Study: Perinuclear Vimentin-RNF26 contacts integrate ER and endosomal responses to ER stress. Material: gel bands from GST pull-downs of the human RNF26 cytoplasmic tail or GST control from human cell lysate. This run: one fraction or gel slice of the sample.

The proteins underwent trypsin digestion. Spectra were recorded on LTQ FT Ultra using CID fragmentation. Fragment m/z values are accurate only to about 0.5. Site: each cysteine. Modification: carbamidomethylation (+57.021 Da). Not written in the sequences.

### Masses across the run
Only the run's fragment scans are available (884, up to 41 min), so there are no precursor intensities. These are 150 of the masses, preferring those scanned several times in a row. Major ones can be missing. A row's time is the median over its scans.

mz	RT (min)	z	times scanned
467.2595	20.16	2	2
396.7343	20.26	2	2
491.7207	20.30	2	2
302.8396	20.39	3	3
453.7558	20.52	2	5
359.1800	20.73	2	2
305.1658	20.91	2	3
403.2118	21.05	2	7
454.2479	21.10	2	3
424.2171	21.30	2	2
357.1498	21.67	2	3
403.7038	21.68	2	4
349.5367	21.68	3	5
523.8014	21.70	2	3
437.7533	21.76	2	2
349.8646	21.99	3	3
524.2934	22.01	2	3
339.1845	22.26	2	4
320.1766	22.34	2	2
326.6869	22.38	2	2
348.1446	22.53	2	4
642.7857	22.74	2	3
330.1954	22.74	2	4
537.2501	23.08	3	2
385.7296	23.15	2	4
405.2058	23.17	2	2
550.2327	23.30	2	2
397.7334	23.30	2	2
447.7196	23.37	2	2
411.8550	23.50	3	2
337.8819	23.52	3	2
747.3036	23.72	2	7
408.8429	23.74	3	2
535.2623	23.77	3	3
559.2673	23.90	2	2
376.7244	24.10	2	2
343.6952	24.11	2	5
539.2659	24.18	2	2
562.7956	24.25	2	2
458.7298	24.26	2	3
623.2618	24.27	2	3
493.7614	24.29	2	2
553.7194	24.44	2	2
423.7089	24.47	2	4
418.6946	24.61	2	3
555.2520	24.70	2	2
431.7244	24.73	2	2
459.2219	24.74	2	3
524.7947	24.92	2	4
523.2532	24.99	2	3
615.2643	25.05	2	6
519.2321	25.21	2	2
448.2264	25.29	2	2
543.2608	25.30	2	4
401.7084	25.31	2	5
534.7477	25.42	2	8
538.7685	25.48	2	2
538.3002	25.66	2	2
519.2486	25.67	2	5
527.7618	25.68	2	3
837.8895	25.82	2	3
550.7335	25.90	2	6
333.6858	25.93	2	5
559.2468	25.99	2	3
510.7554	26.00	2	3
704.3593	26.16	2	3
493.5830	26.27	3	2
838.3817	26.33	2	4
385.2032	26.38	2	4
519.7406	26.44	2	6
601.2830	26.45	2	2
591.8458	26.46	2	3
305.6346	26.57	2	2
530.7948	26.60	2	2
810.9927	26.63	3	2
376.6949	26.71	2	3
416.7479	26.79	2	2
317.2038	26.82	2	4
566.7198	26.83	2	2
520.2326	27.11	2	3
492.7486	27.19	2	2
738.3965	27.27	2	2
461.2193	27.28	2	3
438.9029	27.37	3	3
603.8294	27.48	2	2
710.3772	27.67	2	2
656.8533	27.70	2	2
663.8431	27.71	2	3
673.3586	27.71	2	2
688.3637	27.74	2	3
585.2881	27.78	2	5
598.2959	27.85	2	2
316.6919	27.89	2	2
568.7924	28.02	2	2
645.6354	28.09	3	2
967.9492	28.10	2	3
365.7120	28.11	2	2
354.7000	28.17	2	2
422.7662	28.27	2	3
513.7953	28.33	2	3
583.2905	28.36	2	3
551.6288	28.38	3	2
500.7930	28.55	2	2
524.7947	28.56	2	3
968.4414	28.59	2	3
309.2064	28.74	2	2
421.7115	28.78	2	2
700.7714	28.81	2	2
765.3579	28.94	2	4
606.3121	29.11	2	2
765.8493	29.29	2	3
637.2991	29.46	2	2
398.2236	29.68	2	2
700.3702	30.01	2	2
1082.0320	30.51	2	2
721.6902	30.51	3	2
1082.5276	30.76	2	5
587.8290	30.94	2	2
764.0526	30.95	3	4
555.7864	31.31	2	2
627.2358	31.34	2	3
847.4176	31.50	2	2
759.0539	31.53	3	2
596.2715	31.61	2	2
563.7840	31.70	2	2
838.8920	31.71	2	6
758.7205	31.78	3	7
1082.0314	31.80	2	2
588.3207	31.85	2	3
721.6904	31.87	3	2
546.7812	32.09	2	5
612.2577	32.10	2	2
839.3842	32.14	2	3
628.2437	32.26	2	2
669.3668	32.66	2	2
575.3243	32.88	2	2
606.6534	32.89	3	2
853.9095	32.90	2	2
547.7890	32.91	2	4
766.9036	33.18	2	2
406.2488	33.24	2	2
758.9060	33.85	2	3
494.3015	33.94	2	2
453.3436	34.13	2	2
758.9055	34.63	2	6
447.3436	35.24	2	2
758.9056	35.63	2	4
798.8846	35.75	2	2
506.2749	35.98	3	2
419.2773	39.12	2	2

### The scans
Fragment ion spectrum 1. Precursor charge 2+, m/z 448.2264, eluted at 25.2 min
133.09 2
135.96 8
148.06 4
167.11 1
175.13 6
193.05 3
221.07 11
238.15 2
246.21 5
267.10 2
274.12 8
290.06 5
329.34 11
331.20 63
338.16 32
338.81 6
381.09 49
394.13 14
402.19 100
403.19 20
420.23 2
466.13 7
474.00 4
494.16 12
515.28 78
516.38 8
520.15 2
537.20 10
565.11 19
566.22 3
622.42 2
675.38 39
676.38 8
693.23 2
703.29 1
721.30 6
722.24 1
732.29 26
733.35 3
Interpretation: YGCLAGVR, confident
Peaks accounted for:
133.09 2 n/a
135.96 8 n/a
148.06 4 n/a
167.11 1 n/a
175.13 6 y1
193.05 3 a2
221.07 11 b2
238.15 2 n/a
246.21 5 n/a
267.10 2 n/a
274.12 8 y2
290.06 5 n/a
329.34 11 n/a
331.20 63 y3
338.16 32 y6^2
338.81 6 n/a
381.09 49 b3
394.13 14 n/a
402.19 100 y4
403.19 20 y4 M+1
420.23 2 n/a
466.13 7 a4
474.00 4 n/a
494.16 12 b4
515.28 78 y5
516.38 8 y5 M+1
520.15 2 n/a
537.20 10 a5
565.11 19 b5
566.22 3 b5 M+1
622.42 2 n/a
675.38 39 y6
676.38 8 y6 M+1
693.23 2 n/a
703.29 1 b7-H2O
721.30 6 b7
722.24 1 b7 M+1
732.29 26 y7
733.35 3 y7 M+1

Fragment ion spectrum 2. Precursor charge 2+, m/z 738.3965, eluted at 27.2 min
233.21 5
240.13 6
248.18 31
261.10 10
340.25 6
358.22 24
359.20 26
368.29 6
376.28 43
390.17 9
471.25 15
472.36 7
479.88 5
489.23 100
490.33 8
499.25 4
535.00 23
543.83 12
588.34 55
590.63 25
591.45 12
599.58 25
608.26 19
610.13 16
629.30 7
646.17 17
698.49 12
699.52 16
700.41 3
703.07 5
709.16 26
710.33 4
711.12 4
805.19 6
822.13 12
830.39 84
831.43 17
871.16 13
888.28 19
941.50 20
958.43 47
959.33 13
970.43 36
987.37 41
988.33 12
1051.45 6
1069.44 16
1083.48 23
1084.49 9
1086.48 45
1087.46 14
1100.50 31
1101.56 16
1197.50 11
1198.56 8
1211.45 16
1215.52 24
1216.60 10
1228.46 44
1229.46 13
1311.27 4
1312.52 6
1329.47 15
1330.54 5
Interpretation: FLEQQNQVLQTK, confident
Peaks accounted for:
233.21 5 a2
240.13 6 n/a
248.18 31 y2
261.10 10 b2
340.25 6 n/a
358.22 24 n/a
359.20 26 n/a
368.29 6 n/a
376.28 43 y3
390.17 9 b3
471.25 15 n/a
472.36 7 n/a
479.88 5 y8^2
489.23 100 y4
490.33 8 y4 M+1
499.25 4 n/a
535.00 23 n/a
543.83 12 y9^2
588.34 55 y5
590.63 25 n/a
591.45 12 n/a
599.58 25 n/a
608.26 19 y10^2
610.13 16 n/a
629.30 7 b5-NH3
646.17 17 b5
698.49 12 n/a
699.52 16 n/a
700.41 3 n/a
703.07 5 n/a
709.16 26 n/a
710.33 4 n/a
711.12 4 n/a
805.19 6 n/a
822.13 12 n/a
830.39 84 y7
831.43 17 y7 M+1
871.16 13 n/a
888.28 19 b7
941.50 20 y8-NH3
958.43 47 y8
959.33 13 y8 M+1
970.43 36 n/a
987.37 41 b8
988.33 12 b8 M+1
1051.45 6 n/a
1069.44 16 y9-NH3
1083.48 23 b9-NH3
1084.49 9 b9-NH3 M+1
1086.48 45 y9
1087.46 14 y9 M+1
1100.50 31 b9
1101.56 16 b9 M+1
1197.50 11 y10-H2O
1198.56 8 n/a
1211.45 16 b10-NH3
1215.52 24 y10
1216.60 10 y10 M+1
1228.46 44 b10
1229.46 13 b10 M+1
1311.27 4 n/a
1312.52 6 b11-NH3
1329.47 15 b11
1330.54 5 b11 M+1

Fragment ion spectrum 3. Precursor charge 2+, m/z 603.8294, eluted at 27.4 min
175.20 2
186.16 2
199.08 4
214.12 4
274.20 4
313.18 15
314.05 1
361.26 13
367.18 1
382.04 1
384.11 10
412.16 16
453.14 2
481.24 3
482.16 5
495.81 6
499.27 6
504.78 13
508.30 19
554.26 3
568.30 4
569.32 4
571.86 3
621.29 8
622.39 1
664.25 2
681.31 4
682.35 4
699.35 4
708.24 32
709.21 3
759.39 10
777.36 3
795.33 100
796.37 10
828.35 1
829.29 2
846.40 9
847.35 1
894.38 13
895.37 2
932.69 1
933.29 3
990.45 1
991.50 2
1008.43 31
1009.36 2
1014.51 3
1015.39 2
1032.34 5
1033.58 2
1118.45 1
Interpretation: VVNVSSIM[Oxidation]SVR, confident
Peaks accounted for:
175.20 2 n/a
186.16 2 n/a
199.08 4 b2
214.12 4 n/a
274.20 4 y2
313.18 15 b3
314.05 1 n/a
361.26 13 y3
367.18 1 n/a
382.04 1 n/a
384.11 10 a4
412.16 16 b4
453.14 2 n/a
481.24 3 b5-H2O
482.16 5 b5-NH3
495.81 6 y9-H2O^2
499.27 6 b5
504.78 13 y9^2
508.30 19 y4
554.26 3 y10^2
568.30 4 b6-H2O
569.32 4 n/a
571.86 3 n/a
621.29 8 y5
622.39 1 y5 M+1
664.25 2 n/a
681.31 4 b7-H2O
682.35 4 n/a
699.35 4 b7
708.24 32 y6
709.21 3 y6 M+1
759.39 10 n/a
777.36 3 y7-H2O
795.33 100 y7
796.37 10 y7 M+1
828.35 1 b8-H2O
829.29 2 b8-NH3
846.40 9 b8
847.35 1 b8 M+1
894.38 13 y8
895.37 2 y8 M+1
932.69 1 n/a
933.29 3 b9
990.45 1 y9-H2O
991.50 2 n/a
1008.43 31 y9
1009.36 2 y9 M+1
1014.51 3 b10-H2O
1015.39 2 n/a
1032.34 5 b10
1033.58 2 n/a
1118.45 1 n/a

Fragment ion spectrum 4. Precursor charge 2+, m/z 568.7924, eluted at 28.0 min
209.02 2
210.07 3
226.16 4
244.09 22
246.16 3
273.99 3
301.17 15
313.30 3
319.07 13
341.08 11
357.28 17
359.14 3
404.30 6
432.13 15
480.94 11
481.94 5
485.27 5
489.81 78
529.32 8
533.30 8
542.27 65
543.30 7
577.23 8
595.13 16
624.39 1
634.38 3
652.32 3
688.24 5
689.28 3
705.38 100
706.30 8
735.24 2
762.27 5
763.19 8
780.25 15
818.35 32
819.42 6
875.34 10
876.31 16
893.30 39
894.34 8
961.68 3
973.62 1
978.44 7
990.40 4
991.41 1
Interpretation: ASCLYGQLPK, confident
Peaks accounted for:
209.02 2 n/a
210.07 3 n/a
226.16 4 y2-H2O
244.09 22 y2
246.16 3 n/a
273.99 3 n/a
301.17 15 b3-H2O
313.30 3 n/a
319.07 13 b3
341.08 11 n/a
357.28 17 y3
359.14 3 n/a
404.30 6 n/a
432.13 15 b4
480.94 11 n/a
481.94 5 n/a
485.27 5 y4
489.81 78 y8^2
529.32 8 n/a
533.30 8 y9^2
542.27 65 y5
543.30 7 y5 M+1
577.23 8 b5-H2O
595.13 16 b5
624.39 1 n/a
634.38 3 n/a
652.32 3 b6
688.24 5 y6-NH3
689.28 3 y6-NH3 M+1
705.38 100 y6
706.30 8 y6 M+1
735.24 2 n/a
762.27 5 b7-H2O
763.19 8 b7-NH3
780.25 15 b7
818.35 32 y7
819.42 6 y7 M+1
875.34 10 b8-H2O
876.31 16 b8-NH3
893.30 39 b8
894.34 8 b8 M+1
961.68 3 n/a
973.62 1 n/a
978.44 7 y8
990.40 4 b9
991.41 1 b9 M+1

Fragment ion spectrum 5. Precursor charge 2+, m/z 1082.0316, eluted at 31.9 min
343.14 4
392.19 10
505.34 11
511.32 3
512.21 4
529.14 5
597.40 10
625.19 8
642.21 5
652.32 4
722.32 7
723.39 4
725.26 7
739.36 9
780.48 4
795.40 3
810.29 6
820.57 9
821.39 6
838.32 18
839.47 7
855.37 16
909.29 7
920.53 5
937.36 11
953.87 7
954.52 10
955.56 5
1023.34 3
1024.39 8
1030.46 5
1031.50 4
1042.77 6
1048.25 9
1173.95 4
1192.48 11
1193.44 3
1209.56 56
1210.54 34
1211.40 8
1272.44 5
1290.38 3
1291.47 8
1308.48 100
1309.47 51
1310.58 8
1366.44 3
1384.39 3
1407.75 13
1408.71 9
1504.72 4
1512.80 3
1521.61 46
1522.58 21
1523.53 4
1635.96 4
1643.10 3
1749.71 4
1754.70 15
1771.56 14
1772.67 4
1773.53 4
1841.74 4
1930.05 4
Interpretation: LGEDNINVVEGNEQFISASK, confident
Peaks accounted for:
343.14 4 n/a
392.19 10 y4
505.34 11 y5
511.32 3 b5-H2O
512.21 4 b5-NH3
529.14 5 b5
597.40 10 n/a
625.19 8 b6-NH3
642.21 5 b6
652.32 4 y6
722.32 7 n/a
723.39 4 n/a
725.26 7 n/a
739.36 9 b7-NH3
780.48 4 y7
795.40 3 n/a
810.29 6 n/a
820.57 9 n/a
821.39 6 n/a
838.32 18 b8-NH3
839.47 7 b8-NH3 M+1
855.37 16 b8
909.29 7 y8
920.53 5 n/a
937.36 11 b9-NH3
953.87 7 n/a
954.52 10 b9
955.56 5 b9 M+1
1023.34 3 y9
1024.39 8 n/a
1030.46 5 n/a
1031.50 4 n/a
1042.77 6 n/a
1048.25 9 n/a
1173.95 4 n/a
1192.48 11 y11-NH3
1193.44 3 y11-NH3 M+1
1209.56 56 y11
1210.54 34 y11 M+1
1211.40 8 n/a
1272.44 5 n/a
1290.38 3 n/a
1291.47 8 y12-NH3
1308.48 100 y12
1309.47 51 y12 M+1
1310.58 8 n/a
1366.44 3 n/a
1384.39 3 n/a
1407.75 13 y13
1408.71 9 y13 M+1
1504.72 4 y14-NH3
1512.80 3 n/a
1521.61 46 y14
1522.58 21 y14 M+1
1523.53 4 n/a
1635.96 4 n/a
1643.10 3 n/a
1749.71 4 n/a
1754.70 15 b16-NH3
1771.56 14 b16
1772.67 4 b16 M+1
1773.53 4 n/a
1841.74 4 b17-NH3
1930.05 4 b18

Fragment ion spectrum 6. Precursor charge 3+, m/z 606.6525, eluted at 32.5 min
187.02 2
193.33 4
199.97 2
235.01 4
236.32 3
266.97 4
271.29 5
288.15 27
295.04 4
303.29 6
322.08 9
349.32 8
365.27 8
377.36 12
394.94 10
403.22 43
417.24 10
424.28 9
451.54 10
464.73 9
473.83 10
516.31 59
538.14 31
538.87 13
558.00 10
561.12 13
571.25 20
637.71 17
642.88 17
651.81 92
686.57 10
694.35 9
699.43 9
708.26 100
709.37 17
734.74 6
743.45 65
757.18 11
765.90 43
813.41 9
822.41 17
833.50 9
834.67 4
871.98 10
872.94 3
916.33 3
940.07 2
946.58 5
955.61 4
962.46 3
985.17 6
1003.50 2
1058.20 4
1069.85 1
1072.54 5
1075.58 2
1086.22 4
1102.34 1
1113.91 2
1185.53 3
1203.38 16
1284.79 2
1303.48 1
Interpretation: ERAEISM[Oxidation]LEGAVLDIR, confident
Peaks accounted for:
187.02 2 n/a
193.33 4 n/a
199.97 2 n/a
235.01 4 n/a
236.32 3 n/a
266.97 4 n/a
271.29 5 y2-NH3
288.15 27 y2
295.04 4 n/a
303.29 6 n/a
322.08 9 n/a
349.32 8 n/a
365.27 8 n/a
377.36 12 n/a
394.94 10 n/a
403.22 43 y3
417.24 10 b7^2
424.28 9 n/a
451.54 10 n/a
464.73 9 b8-H2O^2
473.83 10 b8^2
516.31 59 y4
538.14 31 b9^2
538.87 13 n/a
558.00 10 n/a
561.12 13 n/a
571.25 20 a5
637.71 17 n/a
642.88 17 b12-H2O^2
651.81 92 b12^2
686.57 10 y6 or b6
694.35 9 n/a
699.43 9 b13-H2O^2
708.26 100 b13^2
709.37 17 n/a
734.74 6 n/a
743.45 65 y7
757.18 11 n/a
765.90 43 b14^2
813.41 9 b15-H2O^2
822.41 17 b15^2
833.50 9 b7
834.67 4 b7 M+1
871.98 10 n/a
872.94 3 n/a
916.33 3 n/a
940.07 2 n/a
946.58 5 b8
955.61 4 n/a
962.46 3 n/a
985.17 6 n/a
1003.50 2 n/a
1058.20 4 n/a
1069.85 1 n/a
1072.54 5 n/a
1075.58 2 b9
1086.22 4 n/a
1102.34 1 n/a
1113.91 2 n/a
1185.53 3 b11-H2O
1203.38 16 b11
1284.79 2 n/a
1303.48 1 n/a

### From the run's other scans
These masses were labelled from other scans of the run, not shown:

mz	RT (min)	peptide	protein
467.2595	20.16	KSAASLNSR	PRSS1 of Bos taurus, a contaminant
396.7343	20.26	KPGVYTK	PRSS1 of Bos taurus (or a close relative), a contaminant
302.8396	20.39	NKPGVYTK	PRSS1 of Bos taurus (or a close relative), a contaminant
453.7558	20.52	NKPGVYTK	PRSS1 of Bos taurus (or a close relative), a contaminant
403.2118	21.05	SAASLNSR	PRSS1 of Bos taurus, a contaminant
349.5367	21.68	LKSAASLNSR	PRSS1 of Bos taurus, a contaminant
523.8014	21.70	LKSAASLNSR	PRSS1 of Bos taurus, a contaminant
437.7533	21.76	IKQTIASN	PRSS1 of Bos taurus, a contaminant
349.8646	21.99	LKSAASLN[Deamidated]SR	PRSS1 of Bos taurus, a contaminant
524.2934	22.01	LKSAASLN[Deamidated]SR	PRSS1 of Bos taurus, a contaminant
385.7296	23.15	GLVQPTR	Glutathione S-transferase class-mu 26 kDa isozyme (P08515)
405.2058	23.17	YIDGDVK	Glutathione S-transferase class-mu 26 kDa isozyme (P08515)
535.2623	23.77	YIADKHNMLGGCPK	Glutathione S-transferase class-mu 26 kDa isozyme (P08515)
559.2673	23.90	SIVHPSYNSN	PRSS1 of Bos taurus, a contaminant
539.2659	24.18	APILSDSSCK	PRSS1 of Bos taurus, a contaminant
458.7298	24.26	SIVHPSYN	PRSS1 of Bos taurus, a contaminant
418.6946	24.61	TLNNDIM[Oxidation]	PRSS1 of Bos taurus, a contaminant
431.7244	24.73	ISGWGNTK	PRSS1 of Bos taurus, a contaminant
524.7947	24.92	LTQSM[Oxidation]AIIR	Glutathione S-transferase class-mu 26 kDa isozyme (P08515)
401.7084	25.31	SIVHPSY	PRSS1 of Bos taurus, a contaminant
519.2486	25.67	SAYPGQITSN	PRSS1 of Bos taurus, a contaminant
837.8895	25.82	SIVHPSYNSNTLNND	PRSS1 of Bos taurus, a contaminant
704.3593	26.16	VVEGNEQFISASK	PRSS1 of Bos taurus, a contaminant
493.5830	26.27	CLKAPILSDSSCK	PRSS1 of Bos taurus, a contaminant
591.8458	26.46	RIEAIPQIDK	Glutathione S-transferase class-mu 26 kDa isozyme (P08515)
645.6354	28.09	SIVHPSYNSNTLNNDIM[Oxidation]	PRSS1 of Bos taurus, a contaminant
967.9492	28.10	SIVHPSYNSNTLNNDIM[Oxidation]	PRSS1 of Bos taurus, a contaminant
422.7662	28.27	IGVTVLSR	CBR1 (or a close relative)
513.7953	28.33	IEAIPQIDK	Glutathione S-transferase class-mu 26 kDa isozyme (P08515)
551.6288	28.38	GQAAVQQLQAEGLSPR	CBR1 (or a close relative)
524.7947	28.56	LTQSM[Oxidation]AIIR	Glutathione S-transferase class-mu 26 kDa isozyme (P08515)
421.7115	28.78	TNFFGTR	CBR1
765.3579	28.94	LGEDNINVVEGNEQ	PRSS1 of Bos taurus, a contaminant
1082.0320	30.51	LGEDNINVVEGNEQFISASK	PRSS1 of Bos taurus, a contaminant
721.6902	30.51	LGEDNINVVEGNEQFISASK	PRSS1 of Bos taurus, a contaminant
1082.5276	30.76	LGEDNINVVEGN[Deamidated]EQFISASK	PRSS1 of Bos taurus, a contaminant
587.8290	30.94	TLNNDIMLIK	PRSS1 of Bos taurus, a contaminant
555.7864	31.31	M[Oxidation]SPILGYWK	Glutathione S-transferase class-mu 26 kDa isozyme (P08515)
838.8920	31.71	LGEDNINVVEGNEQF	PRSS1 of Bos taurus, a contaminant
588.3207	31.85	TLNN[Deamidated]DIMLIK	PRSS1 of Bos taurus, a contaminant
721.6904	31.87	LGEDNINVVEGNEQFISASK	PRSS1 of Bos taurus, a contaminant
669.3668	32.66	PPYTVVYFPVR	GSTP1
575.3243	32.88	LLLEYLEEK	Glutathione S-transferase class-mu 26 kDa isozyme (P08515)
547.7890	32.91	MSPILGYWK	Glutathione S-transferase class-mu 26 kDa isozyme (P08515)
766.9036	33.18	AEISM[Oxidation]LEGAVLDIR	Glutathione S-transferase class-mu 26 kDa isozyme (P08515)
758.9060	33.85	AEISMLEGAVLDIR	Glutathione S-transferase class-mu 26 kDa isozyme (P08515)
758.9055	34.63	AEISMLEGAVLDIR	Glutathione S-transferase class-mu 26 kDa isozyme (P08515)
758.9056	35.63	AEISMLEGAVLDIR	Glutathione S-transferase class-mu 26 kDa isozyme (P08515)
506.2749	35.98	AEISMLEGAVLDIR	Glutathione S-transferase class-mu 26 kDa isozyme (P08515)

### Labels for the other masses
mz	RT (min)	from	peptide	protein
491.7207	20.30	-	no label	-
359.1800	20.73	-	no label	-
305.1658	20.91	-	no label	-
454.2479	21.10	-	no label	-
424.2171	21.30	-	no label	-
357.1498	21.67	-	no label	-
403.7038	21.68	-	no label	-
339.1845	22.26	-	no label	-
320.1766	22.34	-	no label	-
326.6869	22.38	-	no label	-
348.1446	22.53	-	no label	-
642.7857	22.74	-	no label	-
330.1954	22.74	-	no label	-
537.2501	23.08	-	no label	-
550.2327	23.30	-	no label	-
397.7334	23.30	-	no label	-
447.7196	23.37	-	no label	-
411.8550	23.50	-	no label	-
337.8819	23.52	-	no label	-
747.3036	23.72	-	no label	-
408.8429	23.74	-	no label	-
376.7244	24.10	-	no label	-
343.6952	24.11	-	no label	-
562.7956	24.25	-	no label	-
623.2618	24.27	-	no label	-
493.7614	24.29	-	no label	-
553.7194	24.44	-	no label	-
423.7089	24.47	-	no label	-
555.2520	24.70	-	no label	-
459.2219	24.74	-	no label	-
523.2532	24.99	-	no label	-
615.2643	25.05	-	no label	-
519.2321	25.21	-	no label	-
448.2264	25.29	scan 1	YGCLAGVR	RCC2
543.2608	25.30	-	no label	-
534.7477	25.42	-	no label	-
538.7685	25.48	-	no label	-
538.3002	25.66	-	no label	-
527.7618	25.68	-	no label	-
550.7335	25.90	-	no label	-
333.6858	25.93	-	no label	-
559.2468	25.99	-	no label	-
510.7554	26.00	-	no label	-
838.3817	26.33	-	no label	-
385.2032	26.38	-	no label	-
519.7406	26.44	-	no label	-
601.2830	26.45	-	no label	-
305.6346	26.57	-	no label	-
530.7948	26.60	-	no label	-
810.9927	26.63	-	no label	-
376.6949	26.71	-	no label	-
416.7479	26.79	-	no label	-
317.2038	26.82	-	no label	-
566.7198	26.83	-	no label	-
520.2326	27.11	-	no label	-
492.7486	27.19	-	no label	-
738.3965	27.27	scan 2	FLEQQNQVLQTK	KRT1 (or a close relative), a contaminant
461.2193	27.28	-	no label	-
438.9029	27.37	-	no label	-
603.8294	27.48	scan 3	VVNVSSIM[Oxidation]SVR	CBR1
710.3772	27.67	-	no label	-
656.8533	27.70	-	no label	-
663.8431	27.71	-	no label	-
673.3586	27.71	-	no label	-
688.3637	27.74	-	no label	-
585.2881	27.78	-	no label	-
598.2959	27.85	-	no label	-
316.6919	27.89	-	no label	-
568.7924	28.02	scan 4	ASCLYGQLPK	GSTP1
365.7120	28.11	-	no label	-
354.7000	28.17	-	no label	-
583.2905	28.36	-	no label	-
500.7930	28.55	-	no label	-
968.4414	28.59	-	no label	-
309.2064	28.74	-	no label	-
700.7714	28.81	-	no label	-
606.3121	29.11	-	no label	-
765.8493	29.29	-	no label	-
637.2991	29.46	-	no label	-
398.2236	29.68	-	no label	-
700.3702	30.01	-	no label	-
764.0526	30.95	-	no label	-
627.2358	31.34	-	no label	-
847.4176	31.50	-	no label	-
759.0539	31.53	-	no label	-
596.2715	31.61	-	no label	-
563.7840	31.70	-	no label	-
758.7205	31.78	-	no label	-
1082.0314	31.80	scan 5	LGEDNINVVEGNEQFISASK	PRSS1 of Bos taurus, a contaminant
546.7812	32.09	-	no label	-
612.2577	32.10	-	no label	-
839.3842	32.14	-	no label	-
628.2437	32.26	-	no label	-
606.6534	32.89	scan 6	ERAEISM[Oxidation]LEGAVLDIR	Glutathione S-transferase class-mu 26 kDa isozyme (P08515)
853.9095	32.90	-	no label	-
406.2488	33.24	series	probably an ethoxylated polymer, one of a series 44.026 Da apart in neutral mass	-
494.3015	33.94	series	probably an ethoxylated polymer, one of a series 44.026 Da apart in neutral mass	-
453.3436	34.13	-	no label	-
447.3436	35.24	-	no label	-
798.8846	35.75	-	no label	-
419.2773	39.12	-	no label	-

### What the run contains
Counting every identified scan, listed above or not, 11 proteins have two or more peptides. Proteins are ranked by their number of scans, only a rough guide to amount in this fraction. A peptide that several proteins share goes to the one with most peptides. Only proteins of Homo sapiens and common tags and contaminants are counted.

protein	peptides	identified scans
Serine protease 1 (PRSS1, P00760, Bos taurus), a common contaminant	44	143
Glutathione S-transferase class-mu 26 kDa isozyme (P08515, Schistosoma japonicum)	21	72
Carbonyl reductase [NADPH] 1 (CBR1, P16152)	13	22
Protein RCC2 (RCC2, Q9P258)	7	8
Glutathione S-transferase P (GSTP1, P09211)	5	8
Keratin, type I cytoskeletal 9 (KRT9, P35527), a common contaminant	5	5
Keratin, type II cytoskeletal 1 (KRT1, P04264), a common contaminant	3	5
Ubiquitin-ribosomal protein eL40 fusion protein (UBA52, P62987) (or a close relative)	2	2
Copine-3 (CPNE3, O75131) (or a close relative)	2	2
Keratin, type I cytoskeletal 10 (KRT10, P13645), a common contaminant	2	2
E3 ubiquitin-protein ligase RNF26 (RNF26, Q9BY78)	2	2